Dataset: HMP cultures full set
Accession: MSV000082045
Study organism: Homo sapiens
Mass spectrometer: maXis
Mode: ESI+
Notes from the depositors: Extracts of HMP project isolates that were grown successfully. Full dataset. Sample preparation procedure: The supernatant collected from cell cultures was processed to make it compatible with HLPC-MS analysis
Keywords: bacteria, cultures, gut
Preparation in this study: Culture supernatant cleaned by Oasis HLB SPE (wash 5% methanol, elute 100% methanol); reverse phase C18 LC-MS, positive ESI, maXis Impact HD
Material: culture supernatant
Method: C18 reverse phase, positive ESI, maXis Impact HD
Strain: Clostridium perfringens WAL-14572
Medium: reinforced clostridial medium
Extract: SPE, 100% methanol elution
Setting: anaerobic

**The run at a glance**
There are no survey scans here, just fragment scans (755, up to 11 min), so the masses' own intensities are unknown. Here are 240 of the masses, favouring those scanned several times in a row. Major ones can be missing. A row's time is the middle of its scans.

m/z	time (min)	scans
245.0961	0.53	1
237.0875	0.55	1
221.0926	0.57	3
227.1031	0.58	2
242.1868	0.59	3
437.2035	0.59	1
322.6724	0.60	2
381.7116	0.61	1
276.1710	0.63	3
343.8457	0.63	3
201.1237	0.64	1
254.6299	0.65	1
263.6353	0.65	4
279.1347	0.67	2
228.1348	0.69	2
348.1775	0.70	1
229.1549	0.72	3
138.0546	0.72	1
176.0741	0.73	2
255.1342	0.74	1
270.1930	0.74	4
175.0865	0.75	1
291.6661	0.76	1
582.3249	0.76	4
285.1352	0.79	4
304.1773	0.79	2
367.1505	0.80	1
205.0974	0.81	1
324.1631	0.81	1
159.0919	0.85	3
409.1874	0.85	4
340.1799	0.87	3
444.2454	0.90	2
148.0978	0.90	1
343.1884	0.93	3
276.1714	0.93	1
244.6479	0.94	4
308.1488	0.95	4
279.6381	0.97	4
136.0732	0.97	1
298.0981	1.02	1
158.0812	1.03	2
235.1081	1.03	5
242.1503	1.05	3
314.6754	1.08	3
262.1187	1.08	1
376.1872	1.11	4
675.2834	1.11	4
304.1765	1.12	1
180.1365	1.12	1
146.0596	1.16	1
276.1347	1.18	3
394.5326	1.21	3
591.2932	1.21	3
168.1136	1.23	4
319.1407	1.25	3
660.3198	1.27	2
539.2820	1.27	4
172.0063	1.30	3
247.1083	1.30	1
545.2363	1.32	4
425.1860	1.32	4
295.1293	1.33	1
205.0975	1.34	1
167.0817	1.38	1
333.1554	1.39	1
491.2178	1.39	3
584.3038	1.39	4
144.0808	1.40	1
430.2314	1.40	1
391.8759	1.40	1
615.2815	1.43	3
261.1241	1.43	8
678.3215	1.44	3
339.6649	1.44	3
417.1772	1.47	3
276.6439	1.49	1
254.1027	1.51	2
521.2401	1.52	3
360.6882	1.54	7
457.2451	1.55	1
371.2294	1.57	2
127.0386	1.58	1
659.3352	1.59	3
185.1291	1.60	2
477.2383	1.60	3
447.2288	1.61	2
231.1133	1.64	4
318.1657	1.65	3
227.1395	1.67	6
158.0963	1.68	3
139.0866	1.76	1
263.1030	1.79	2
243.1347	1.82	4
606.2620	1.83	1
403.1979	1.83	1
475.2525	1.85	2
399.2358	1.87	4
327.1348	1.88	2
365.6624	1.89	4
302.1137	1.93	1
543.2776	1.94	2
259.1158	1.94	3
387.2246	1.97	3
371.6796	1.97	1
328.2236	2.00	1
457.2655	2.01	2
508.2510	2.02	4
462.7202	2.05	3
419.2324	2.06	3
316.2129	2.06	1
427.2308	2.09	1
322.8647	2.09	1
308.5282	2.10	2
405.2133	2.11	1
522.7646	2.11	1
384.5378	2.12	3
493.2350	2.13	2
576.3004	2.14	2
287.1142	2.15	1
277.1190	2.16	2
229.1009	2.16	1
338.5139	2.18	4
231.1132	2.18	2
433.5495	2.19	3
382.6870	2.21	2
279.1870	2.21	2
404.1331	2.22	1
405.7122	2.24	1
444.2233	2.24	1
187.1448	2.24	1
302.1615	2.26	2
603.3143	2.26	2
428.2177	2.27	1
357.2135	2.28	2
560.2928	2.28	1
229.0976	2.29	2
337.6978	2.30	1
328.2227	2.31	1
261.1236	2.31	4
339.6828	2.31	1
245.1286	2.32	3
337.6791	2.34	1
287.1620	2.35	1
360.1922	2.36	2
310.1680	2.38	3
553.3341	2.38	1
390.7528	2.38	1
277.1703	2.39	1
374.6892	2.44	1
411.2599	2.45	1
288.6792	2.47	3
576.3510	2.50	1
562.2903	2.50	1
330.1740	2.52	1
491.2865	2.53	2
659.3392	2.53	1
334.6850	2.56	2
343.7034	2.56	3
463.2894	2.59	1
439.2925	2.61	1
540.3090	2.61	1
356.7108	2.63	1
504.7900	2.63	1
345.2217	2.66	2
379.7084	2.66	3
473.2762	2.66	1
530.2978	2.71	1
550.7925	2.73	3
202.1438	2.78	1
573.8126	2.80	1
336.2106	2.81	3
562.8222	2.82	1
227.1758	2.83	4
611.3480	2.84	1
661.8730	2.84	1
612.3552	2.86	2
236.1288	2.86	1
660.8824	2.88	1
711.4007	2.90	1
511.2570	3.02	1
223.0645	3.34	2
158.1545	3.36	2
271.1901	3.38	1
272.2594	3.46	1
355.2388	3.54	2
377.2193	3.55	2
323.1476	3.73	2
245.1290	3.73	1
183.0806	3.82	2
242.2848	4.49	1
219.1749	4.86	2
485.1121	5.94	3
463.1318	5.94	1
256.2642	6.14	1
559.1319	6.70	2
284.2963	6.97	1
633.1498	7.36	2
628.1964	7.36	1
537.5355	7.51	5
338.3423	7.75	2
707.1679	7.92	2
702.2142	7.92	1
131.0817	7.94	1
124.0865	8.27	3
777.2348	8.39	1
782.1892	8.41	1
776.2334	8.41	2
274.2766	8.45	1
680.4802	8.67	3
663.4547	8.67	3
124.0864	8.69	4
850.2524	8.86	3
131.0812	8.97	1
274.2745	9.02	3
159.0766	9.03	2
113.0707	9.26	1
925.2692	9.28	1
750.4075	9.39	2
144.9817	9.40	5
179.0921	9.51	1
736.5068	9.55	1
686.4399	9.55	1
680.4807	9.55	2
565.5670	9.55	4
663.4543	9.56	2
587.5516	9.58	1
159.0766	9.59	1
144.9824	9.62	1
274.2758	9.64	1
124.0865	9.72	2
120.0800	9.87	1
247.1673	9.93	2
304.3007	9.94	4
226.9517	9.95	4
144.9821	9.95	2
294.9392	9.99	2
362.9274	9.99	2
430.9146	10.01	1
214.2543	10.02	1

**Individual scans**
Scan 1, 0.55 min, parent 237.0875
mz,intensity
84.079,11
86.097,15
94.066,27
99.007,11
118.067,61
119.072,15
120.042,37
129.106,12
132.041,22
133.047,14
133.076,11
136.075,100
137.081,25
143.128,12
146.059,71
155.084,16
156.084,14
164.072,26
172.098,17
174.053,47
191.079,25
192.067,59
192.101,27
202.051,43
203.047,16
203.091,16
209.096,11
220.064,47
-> [M+H]+ of C11H12N2O4; best candidate, uncertain: Formylkynurenine, NC(CC(=O)c1ccccc1NC=O)C(=O)O.

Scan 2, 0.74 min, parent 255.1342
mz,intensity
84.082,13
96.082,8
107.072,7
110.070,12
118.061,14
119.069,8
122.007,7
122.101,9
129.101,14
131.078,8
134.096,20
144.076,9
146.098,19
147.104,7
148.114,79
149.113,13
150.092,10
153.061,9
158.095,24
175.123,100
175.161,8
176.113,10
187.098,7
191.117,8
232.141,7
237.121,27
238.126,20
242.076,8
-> Tentatively pyrraline, NC(CCCCn1c(C=O)ccc1CO)C(=O)O or a related isomer (C12H18N2O4, [M+H]+).

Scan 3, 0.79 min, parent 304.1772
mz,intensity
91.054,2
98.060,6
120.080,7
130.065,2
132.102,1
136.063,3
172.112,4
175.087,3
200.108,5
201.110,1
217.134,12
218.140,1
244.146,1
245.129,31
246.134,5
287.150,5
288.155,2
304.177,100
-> Likely N=C(N)NCCCC1NC(=O)C(Cc2ccccc2)NC1=O or a close isomer (C15H21N5O2, [M+H]+). Likely class: Carboxylic acids and derivatives.
Assigned peaks: 91.054: C7H7+; 98.060: C5H8NO+; 120.080: C8H10N+; 130.065: C9H8N+; 172.112: C12H14N+; 175.087: C10H11N2O+; 217.134: C13H17N2O+; 245.129: C14H17N2O2+; 287.150: C15H19N4O2+; 304.177: precursor

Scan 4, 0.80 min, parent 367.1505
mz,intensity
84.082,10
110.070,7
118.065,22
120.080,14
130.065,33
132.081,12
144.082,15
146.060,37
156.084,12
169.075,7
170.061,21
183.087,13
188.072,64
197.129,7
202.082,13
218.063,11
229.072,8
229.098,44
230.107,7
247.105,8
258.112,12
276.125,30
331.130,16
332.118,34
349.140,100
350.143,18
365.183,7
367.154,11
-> Likely 1-beta-D-Glucopyranosyl-L-tryptophan, NC(Cc1cn(C2OC(CO)C(O)C(O)C2O)c2ccccc12)C(=O)O or a close isomer (C17H22N2O7, [M+H]+).
Assigned peaks: 118.065: C8H8N+; 120.080: C8H10N+; 130.065: C9H8N+; 132.081: C9H10N+; 144.082: C10H10N+; 146.060: C9H8NO+; 169.075: C11H9N2+; 183.087: C6H15O6+; 197.129: C10H17N2O2+; 229.098: C13H13N2O2+; 258.112: C15H16NO3+; 331.130: C17H19N2O5+; 349.140: C17H21N2O6+
Chance of each structure for C17H22N2O7 [M+H]+: 1-beta-D-Glucopyranosyl-L-tryptophan, NC(Cc1cn(C2OC(CO)C(O)C(O)C2O)c2ccccc12)C(=O)O (19%); Tryptophan 2-C-mannoside, NC(Cc1c(C2OC(CO)C(O)C(O)C2O)[nH]c2ccccc12)C(=O)O (11%); not listed (70%)

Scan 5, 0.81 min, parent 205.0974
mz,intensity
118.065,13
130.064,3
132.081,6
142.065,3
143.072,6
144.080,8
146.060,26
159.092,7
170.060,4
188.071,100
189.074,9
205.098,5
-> [M+H]+ of Tryptophan (C11H12N2O2); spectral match. C(=O)(O)C(N)Cc1c[nH]c2ccccc12 The spectrum does not separate it from O=C(O)CNCc1c[nH]c2ccccc12.
Assigned peaks: 118.065: C8H8N+; 130.064: C9H8N+; 132.081: C9H10N+; 142.065: C10H8N+; 144.080: C10H10N+; 146.060: C9H8NO+; 159.092: C10H11N2+; 170.060: C11H8NO+; 188.071: C11H10NO2+; 205.098: precursor

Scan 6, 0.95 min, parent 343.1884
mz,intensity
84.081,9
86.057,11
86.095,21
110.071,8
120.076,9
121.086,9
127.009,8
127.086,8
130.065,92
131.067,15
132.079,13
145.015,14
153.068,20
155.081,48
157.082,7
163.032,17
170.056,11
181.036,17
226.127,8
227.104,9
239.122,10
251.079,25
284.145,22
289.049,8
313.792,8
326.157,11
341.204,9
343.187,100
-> Tentatively NC(N)=NCCCC1NC(=O)C(Cc2c[nH]c3ccccc23)NC1=O or a related isomer (C17H22N6O2, [M+H]+). A better scan would help confirm this.
Assigned peaks: 84.081: C5H10N+; 86.095: C5H12N+; 110.071: C5H8N3+; 120.076: C3H10N3O2+; 127.086: C6H11N2O+; 130.065: C9H8N+; 155.081: C7H11N2O2+; 227.104: C11H11N6+; 343.187: precursor

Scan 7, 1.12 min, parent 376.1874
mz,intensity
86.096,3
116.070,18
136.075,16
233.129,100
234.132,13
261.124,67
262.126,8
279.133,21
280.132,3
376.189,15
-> Likely Pro-Tyr-Pro, O=C(NC(Cc1ccc(O)cc1)C(=O)N1CCCC1C(=O)O)C1CCCN1 or a close isomer (C19H25N3O5, [M+H]+).
Assigned peaks: 116.070: C5H10NO2+; 136.075: C8H10NO+; 233.129: C13H17N2O2+; 261.124: C14H17N2O3+; 279.133: C14H19N2O4+; 376.189: precursor

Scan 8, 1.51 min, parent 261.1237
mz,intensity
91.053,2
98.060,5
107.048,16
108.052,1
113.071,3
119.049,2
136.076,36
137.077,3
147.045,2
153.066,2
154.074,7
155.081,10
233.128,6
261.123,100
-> C14H16N2O3, [M+H]+: cyclo(tyrosyl-prolyl) or an isomer (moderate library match). O=C1C(Cc2ccc(O)cc2)N=C(O)C2CCCN12.
Assigned peaks: 91.053: C7H7+; 98.060: C5H8NO+; 107.048: C7H7O+; 113.071: C5H9N2O+; 119.049: C8H7O+; 136.076: C8H10NO+; 153.066: C7H9N2O2+; 154.074: C7H10N2O2+•; 155.081: C7H11N2O2+; 233.128: C13H17N2O2+; 261.123: precursor

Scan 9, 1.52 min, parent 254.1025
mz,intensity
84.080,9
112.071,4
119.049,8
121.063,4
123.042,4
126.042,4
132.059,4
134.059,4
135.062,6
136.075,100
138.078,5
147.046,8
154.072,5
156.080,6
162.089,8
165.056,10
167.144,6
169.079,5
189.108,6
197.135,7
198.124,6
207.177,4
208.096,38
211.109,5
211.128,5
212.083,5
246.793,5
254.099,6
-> Tentatively N-Lactoyl-tyrosine (N-Lac-Tyr), CC(O)C(=O)NC(Cc1ccc(O)cc1)C(=O)O or a related isomer (C12H15NO5, [M+H]+).
Assigned peaks: 84.080: C5H10N+; 119.049: C8H7O+; 134.059: C8H8NO+; 136.075: C8H10NO+; 154.072: C4H12NO5+; 156.080: C11H10N+; 165.056: C12H7N+•; 208.096: C11H14NO3+; 254.099: precursor
Chance of each structure for C12H15NO5 [M+H]+: N-Lactoyl-tyrosine (N-Lac-Tyr), CC(O)C(=O)NC(Cc1ccc(O)cc1)C(=O)O (18%); 3-hydroxypropionyl tyrosine, O=C(CCO)NC(Cc1ccc(O)cc1)C(=O)O (10%); COCC(=O)NC(Cc1ccc(O)cc1)C(=O)O (5%); not listed (67%)

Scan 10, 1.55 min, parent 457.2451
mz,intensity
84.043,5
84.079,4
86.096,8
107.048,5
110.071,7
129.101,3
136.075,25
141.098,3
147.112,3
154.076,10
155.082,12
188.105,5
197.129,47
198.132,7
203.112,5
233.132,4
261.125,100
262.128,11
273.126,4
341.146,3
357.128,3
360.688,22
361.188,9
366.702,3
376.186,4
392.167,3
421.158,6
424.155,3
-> Tentatively Mabetailiamide, CC(C)C1NC(=O)C2CCCN2C(=O)C(Cc2ccc(O)cc2)NC(=O)C2CCCN2C1=O or a related isomer (C24H32N4O5, [M+H]+).
Assigned peaks: 84.043: C4H6NO+; 86.096: C5H12N+; 107.048: C7H7O+; 110.071: C5H8N3+; 136.075: C8H10NO+; 154.076: C12H10+•; 197.129: C10H17N2O2+; 233.132: C18H17+

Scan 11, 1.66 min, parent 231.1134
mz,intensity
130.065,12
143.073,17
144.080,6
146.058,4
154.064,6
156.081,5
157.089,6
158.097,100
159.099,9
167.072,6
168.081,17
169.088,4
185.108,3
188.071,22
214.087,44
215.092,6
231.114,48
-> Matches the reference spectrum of Tetrahydroharman-3-carboxylic acid. Formula C13H14N2O2, ion [M+H]+, structure c1cccc2c3c([nH]c12)C(C)NC(C(=O)O)C3. Regioisomers cannot be ruled out by MS2.
Assigned peaks: 130.065: C9H8N+ indolylmethyl (quinolinium); 143.073: C10H9N+•; 144.080: C10H10N+; 146.058: C9H8NO+; 154.064: C11H8N+; 156.081: C11H10N+; 158.097: C11H12N+; 168.081: C12H10N+; 188.071: C11H10NO2+; 214.087: C13H12NO2+; 231.114: precursor

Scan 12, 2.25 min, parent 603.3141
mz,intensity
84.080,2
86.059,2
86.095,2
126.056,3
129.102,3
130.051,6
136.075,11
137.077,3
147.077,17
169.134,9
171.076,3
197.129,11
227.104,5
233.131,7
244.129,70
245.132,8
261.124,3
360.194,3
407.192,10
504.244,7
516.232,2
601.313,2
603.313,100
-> Likely CC(C)C(N)C(=O)N1CCCC1C(=O)NC(Cc1ccc(O)cc1)C(=O)N1CCCC1C(=O)NC(CCC(N)=O)C(=O)O or a close isomer (C29H42N6O8, [M+H]+). Likely class: Polypeptides.
Assigned peaks: 129.102: C6H13N2O+; 136.075: C8H10NO+; 147.077: C5H11N2O3+; 169.134: C9H17N2O+; 171.076: C7H11N2O3+; 197.129: C10H17N2O2+; 233.131: C18H17+; 244.129: C10H18N3O4+; 360.194: C24H26NO2+; 407.192: C19H27N4O6+; 504.244: C24H34N5O7+; 603.313: precursor

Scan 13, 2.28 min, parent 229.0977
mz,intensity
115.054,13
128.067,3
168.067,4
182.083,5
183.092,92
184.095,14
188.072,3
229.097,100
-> Likely CC1=NC(C(=O)O)Cc2c1[nH]c1ccccc21 (C13H12N2O2, [M+H]+).
Assigned peaks: 115.054: C9H7+; 183.092: C12H11N2+; 229.097: precursor
Chance of each structure for C13H12N2O2 [M+H]+: CC1=NC(C(=O)O)Cc2c1[nH]c1ccccc21 (71%); not listed (29%)

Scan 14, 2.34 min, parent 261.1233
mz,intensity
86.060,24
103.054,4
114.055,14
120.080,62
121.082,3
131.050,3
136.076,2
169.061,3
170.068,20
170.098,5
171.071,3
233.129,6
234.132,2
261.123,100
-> Level 3: C14H16N2O3 | [M+H]+ | cyclo(Phe-4-Hyp) or isomer | C1C(O)CN2C(=O)C(Cc3ccccc3)NC(=O)C12.
Assigned peaks: 103.054: C8H7+; 114.055: C5H8NO2+; 120.080: C8H10N+; 170.068: C7H10N2O3+•; 233.129: C13H17N2O2+; 261.123: precursor

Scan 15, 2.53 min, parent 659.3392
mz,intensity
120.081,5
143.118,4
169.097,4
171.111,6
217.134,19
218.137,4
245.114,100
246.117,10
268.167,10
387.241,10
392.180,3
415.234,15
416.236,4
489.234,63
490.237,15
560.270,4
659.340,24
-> Likely CC(NC(=O)C(N)C(C)C)C(=O)N1CCCC1C(=O)NC(Cc1ccccc1)C(=O)N1CCCC1C(=O)NC(CCC(=O)O)C(=O)O or a close isomer (C32H46N6O9, [M+H]+). Likely class: Carboxylic acids and derivatives.
Assigned peaks: 120.081: C8H10N+; 169.097: C8H13N2O2+; 171.111: C8H15N2O2+; 217.134: C13H17N2O+; 560.270: C27H38N5O8+; 659.340: precursor

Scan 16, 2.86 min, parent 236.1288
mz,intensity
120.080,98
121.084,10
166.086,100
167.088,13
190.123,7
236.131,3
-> [M+H]+, C13H17NO3, CCCC(=O)NC(Cc1ccccc1)C(=O)O, Phe-C4:0 [level 2].
Assigned peaks: 120.080: C8H10N+ phenylalanine immonium; 166.086: C9H12NO2+ from *NC(Cc1ccccc1)C(=O)O; 190.123: C12H16NO+

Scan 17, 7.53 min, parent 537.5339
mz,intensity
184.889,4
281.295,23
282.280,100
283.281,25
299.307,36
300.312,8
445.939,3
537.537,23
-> Tentatively N-[2-(hexadecanoylamino)ethyl]hexadecanamide, CCCCCCCCCCCCCCCC(=O)NCCNC(=O)CCCCCCCCCCCCCCC or a related isomer (C34H68N2O2, [M+H]+).
Assigned peaks: 281.295: C18H37N2+; 282.280: C18H36NO+; 299.307: C18H39N2O+; 537.537: precursor

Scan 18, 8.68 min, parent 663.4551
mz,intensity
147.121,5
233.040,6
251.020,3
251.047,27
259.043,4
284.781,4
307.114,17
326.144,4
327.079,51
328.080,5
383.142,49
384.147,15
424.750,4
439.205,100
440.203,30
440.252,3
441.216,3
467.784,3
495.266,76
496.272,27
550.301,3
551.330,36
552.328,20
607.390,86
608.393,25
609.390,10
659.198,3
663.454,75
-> C42H63O4P, [M+H]+: Tris(2,4-di-tert-butylphenyl)phosphate or an isomer (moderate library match). CC(C)(C)c1ccc(OP(=O)(Oc2ccc(C(C)(C)C)cc2C(C)(C)C)Oc2ccc(C(C)(C)C)cc2C(C)(C)C)c(C(C)(C)C)c1.
Assigned peaks: 383.142: C22H24O4P+; 439.205: C26H32O4P+; 441.216: C26H34O4P+; 495.266: C30H40O4P+; 496.272: C30H41O4P+•; 551.330: C34H48O4P+; 607.390: C38H56O4P+; 663.454: precursor

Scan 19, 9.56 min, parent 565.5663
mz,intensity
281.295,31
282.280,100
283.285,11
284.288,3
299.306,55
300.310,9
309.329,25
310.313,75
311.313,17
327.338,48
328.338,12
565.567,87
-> Likely N-[2-(hexadecanoylamino)ethyl]octadecanamide, CCCCCCCCCCCCCCCCCC(=O)NCCNC(=O)CCCCCCCCCCCCCCC or a close isomer (C36H72N2O2, [M+H]+). A better scan would help confirm this.
Assigned peaks: 281.295: C18H37N2+; 282.280: C18H36NO+; 299.306: C18H39N2O+; 327.338: C20H43N2O+; 565.567: precursor

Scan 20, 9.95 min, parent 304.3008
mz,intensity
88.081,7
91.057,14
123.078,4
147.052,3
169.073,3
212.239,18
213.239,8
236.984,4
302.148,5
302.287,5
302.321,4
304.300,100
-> Tentatively Benzododecinium, CCCCCCCCCCCC[N+](C)(C)Cc1ccccc1 or a related isomer (C21H38N, [M]+).

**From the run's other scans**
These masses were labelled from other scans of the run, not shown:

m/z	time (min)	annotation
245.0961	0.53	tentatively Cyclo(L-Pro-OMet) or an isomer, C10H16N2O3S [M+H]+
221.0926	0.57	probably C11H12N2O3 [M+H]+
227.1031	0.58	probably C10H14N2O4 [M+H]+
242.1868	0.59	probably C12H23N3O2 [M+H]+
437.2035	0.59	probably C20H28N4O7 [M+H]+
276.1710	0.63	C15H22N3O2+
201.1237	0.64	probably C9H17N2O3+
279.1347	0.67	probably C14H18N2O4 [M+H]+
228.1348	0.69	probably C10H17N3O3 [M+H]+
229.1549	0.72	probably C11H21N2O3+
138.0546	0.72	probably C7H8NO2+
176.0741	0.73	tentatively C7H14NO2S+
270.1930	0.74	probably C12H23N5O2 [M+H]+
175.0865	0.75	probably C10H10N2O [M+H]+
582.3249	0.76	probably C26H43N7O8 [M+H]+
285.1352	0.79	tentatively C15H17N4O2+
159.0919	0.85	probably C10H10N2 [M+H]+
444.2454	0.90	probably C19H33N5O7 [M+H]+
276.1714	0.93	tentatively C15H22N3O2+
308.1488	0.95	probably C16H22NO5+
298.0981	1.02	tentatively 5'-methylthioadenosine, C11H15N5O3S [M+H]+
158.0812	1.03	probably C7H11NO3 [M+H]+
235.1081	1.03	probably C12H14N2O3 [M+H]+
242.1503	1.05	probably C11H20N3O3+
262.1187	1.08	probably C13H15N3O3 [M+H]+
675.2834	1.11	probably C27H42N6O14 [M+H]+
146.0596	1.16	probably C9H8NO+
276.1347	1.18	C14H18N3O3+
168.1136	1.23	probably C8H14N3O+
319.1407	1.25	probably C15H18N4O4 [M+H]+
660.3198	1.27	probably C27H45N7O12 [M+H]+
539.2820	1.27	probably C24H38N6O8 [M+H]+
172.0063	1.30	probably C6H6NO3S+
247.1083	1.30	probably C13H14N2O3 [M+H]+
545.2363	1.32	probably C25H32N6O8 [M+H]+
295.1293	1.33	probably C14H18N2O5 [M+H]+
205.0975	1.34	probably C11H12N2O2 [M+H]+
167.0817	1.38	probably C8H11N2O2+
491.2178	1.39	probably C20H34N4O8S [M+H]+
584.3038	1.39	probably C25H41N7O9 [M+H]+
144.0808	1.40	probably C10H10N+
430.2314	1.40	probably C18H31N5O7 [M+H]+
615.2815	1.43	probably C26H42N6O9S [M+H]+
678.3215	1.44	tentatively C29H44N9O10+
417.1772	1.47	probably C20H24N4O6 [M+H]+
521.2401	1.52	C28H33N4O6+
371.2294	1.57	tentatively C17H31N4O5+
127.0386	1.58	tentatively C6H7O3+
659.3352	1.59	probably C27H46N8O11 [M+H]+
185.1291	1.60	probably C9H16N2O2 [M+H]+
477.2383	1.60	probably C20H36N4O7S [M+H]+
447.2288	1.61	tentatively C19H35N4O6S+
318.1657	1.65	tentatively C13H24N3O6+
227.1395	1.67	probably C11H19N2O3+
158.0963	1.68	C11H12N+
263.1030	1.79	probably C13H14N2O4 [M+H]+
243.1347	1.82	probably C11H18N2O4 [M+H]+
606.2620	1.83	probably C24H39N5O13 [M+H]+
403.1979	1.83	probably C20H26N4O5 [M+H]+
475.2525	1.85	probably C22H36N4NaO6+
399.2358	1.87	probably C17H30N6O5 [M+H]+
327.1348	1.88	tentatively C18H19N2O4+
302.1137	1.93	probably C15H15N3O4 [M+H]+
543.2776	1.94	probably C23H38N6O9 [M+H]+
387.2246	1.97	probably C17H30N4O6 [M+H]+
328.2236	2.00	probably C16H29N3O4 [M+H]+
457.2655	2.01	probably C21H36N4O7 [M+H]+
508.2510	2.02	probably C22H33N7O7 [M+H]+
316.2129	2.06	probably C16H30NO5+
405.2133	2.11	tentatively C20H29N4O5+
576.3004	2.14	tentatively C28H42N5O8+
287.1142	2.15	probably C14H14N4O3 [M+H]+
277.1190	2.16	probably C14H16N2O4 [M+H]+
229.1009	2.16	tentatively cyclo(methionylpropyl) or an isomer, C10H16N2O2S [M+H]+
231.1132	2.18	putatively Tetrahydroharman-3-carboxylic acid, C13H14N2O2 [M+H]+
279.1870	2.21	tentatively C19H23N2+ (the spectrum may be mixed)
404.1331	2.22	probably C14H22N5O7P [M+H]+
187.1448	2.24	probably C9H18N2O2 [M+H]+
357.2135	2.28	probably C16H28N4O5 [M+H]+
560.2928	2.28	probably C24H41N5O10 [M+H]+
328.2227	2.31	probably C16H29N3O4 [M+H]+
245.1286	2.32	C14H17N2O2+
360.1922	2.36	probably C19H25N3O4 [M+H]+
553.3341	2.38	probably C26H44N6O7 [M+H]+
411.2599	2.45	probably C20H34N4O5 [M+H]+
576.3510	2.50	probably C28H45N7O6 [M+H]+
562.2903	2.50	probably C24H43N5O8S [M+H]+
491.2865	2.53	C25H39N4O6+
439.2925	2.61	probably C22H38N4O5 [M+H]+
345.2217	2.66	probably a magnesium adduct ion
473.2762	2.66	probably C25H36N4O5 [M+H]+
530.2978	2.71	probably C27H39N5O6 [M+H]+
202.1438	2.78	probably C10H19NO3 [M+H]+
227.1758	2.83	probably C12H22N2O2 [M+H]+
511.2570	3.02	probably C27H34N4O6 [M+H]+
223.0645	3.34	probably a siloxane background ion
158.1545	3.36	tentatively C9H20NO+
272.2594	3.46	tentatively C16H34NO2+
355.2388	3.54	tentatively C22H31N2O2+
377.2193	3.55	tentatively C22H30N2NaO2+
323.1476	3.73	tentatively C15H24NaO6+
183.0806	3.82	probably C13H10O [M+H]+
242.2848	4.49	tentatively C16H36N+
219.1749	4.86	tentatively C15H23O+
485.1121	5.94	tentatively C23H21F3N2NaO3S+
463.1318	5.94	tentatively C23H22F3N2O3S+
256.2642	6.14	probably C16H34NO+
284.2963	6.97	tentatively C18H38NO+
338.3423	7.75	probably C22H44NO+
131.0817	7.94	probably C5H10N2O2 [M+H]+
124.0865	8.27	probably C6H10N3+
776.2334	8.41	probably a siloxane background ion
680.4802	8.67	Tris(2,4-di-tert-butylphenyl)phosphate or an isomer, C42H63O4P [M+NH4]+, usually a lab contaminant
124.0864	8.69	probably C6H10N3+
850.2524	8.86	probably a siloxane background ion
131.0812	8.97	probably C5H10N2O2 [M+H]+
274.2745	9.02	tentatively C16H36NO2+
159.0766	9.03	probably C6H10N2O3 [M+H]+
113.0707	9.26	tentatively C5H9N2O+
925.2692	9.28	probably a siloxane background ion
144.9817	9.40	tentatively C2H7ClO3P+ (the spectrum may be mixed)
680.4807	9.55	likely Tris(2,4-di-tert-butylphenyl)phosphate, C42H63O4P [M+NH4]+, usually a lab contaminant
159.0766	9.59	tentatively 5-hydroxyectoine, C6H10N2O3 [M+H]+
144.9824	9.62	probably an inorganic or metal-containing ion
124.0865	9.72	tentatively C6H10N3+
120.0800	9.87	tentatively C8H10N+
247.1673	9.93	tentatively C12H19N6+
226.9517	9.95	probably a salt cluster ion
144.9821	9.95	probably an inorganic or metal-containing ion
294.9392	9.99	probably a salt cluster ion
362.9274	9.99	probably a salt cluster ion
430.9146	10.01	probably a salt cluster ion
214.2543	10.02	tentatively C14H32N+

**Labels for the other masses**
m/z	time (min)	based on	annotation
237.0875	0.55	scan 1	tentatively Formylkynurenine, C11H12N2O4 [M+H]+
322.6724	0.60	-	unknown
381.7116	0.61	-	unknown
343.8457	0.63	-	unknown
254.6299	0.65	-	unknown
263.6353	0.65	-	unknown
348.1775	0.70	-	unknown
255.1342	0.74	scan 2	tentatively pyrraline or an isomer, C12H18N2O4 [M+H]+
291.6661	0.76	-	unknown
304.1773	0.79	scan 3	likely N=C(N)NCCCC1NC(=O)C(Cc2ccccc2)NC1=O or an isomer, C15H21N5O2 [M+H]+
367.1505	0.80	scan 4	likely 1-beta-D-Glucopyranosyl-L-tryptophan or an isomer, C17H22N2O7 [M+H]+
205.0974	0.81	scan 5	putatively Tryptophan or an isomer, C11H12N2O2 [M+H]+
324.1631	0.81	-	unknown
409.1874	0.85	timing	probably [2M+H]+ of the molecule that gives 205.0974 (putatively Tryptophan or an isomer)
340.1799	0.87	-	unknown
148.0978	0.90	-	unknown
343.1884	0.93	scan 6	tentatively NC(N)=NCCCC1NC(=O)C(Cc2c[nH]c3ccccc23)NC1=O or an isomer, C17H22N6O2 [M+H]+
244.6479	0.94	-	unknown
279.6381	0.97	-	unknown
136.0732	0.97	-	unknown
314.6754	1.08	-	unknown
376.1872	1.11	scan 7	likely Pro-Tyr-Pro or an isomer, C19H25N3O5 [M+H]+
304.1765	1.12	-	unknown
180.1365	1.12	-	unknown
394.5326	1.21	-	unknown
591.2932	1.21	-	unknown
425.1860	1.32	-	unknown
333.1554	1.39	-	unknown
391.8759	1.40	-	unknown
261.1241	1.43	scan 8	tentatively cyclo(tyrosyl-prolyl) or an isomer, C14H16N2O3 [M+H]+
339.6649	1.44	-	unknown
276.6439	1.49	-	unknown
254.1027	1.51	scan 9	tentatively N-Lactoyl-tyrosine (N-Lac-Tyr) or an isomer, C12H15NO5 [M+H]+
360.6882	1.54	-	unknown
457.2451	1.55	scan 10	tentatively Mabetailiamide or an isomer, C24H32N4O5 [M+H]+
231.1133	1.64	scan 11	putatively Tetrahydroharman-3-carboxylic acid, C13H14N2O2 [M+H]+
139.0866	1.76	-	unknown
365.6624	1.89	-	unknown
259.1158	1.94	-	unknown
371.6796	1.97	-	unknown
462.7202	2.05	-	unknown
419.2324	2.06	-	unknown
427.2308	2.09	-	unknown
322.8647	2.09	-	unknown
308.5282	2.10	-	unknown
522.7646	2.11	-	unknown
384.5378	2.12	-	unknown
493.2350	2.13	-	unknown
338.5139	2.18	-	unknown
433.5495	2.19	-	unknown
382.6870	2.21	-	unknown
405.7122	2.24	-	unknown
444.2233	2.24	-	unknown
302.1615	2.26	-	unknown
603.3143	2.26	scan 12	likely CC(C)C(N)C(=O)N1CCCC1C(=O)NC(Cc1ccc(O)cc1)C(=O)N1CCCC1C(=O)NC(CCC(N)=O)C(=O)O or an isomer, C29H42N6O8 [M+H]+
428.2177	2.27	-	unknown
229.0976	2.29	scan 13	likely CC1=NC(C(=O)O)Cc2c1[nH]c1ccccc21, C13H12N2O2 [M+H]+
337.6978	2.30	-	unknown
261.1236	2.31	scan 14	tentatively cyclo(Phe-4-Hyp) or an isomer, C14H16N2O3 [M+H]+
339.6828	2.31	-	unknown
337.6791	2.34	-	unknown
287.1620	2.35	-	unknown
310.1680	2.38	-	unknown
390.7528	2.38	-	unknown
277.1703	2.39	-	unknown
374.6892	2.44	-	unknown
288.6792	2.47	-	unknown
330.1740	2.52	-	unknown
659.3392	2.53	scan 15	likely CC(NC(=O)C(N)C(C)C)C(=O)N1CCCC1C(=O)NC(Cc1ccccc1)C(=O)N1CCCC1C(=O)NC(CCC(=O)O)C(=O)O or an isomer, C32H46N6O9 [M+H]+
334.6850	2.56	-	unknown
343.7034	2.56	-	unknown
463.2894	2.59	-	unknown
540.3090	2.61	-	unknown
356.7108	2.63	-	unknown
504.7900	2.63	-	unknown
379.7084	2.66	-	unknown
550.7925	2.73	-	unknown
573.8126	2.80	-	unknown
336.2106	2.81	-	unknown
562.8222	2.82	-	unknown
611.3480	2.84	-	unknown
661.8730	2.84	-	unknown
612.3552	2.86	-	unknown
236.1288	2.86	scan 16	putatively Phe-C4:0, C13H17NO3 [M+H]+
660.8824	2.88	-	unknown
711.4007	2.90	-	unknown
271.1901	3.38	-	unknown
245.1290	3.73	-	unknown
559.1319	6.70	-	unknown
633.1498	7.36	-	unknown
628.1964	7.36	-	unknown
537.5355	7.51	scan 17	tentatively N-[2-(hexadecanoylamino)ethyl]hexadecanamide or an isomer, C34H68N2O2 [M+H]+, usually a lab contaminant
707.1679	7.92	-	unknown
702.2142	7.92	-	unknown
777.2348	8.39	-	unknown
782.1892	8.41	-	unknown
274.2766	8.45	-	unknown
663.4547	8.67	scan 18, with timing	probably [M+H]+ of the molecule that gives 680.4802 (Tris(2,4-di-tert-butylphenyl)phosphate or an isomer), usually a lab contaminant
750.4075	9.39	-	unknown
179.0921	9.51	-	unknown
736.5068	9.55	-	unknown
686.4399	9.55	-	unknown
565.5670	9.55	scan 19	likely N-[2-(hexadecanoylamino)ethyl]octadecanamide or an isomer, C36H72N2O2 [M+H]+, usually a lab contaminant
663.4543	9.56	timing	probably [M+H]+ of the molecule that gives 680.4807 (likely Tris(2,4-di-tert-butylphenyl)phosphate), usually a lab contaminant
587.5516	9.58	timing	probably [M+Na]+ of the molecule that gives 565.5670 (likely N-[2-(hexadecanoylamino)ethyl]octadecanamide or an isomer), usually a lab contaminant
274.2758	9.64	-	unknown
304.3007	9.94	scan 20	tentatively Benzododecinium or an isomer, C21H38N [M]+, usually a lab contaminant

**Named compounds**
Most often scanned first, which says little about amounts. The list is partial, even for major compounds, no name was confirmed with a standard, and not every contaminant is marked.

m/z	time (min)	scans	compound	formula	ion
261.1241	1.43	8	tentatively cyclo(tyrosyl-prolyl) or an isomer	C14H16N2O3	[M+H]+
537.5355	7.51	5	tentatively N-[2-(hexadecanoylamino)ethyl]hexadecanamide or an isomer, usually a lab contaminant	C34H68N2O2	[M+H]+
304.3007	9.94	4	tentatively Benzododecinium or an isomer, usually a lab contaminant	C21H38N	[M]+
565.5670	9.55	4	likely N-[2-(hexadecanoylamino)ethyl]octadecanamide or an isomer, usually a lab contaminant	C36H72N2O2	[M+H]+
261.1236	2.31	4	tentatively cyclo(Phe-4-Hyp) or an isomer	C14H16N2O3	[M+H]+
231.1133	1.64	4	putatively Tetrahydroharman-3-carboxylic acid	C13H14N2O2	[M+H]+
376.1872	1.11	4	likely Pro-Tyr-Pro or an isomer	C19H25N3O5	[M+H]+
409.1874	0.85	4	putatively Tryptophan or an isomer	C11H12N2O2	probably [2M+H]+
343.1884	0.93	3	tentatively NC(N)=NCCCC1NC(=O)C(Cc2c[nH]c3ccccc23)NC1=O or an isomer	C17H22N6O2	[M+H]+
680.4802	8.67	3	Tris(2,4-di-tert-butylphenyl)phosphate or an isomer, usually a lab contaminant	C42H63O4P	[M+NH4]+
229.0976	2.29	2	likely CC1=NC(C(=O)O)Cc2c1[nH]c1ccccc21	C13H12N2O2	[M+H]+
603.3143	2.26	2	likely CC(C)C(N)C(=O)N1CCCC1C(=O)NC(Cc1ccc(O)cc1)C(=O)N1CCCC1C(=O)NC(CCC(N)=O)C(=O)O or an isomer	C29H42N6O8	[M+H]+
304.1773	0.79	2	likely N=C(N)NCCCC1NC(=O)C(Cc2ccccc2)NC1=O or an isomer	C15H21N5O2	[M+H]+
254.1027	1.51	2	tentatively N-Lactoyl-tyrosine (N-Lac-Tyr) or an isomer	C12H15NO5	[M+H]+
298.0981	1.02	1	tentatively 5'-methylthioadenosine	C11H15N5O3S	[M+H]+
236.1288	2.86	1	putatively Phe-C4:0	C13H17NO3	[M+H]+
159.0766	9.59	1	tentatively 5-hydroxyectoine	C6H10N2O3	[M+H]+
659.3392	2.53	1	likely CC(NC(=O)C(N)C(C)C)C(=O)N1CCCC1C(=O)NC(Cc1ccccc1)C(=O)N1CCCC1C(=O)NC(CCC(=O)O)C(=O)O or an isomer	C32H46N6O9	[M+H]+
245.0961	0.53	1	tentatively Cyclo(L-Pro-OMet) or an isomer	C10H16N2O3S	[M+H]+
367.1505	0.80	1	likely 1-beta-D-Glucopyranosyl-L-tryptophan or an isomer	C17H22N2O7	[M+H]+
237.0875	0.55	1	tentatively Formylkynurenine	C11H12N2O4	[M+H]+
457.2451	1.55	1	tentatively Mabetailiamide or an isomer	C24H32N4O5	[M+H]+
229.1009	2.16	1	tentatively cyclo(methionylpropyl) or an isomer	C10H16N2O2S	[M+H]+
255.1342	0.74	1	tentatively pyrraline or an isomer	C12H18N2O4	[M+H]+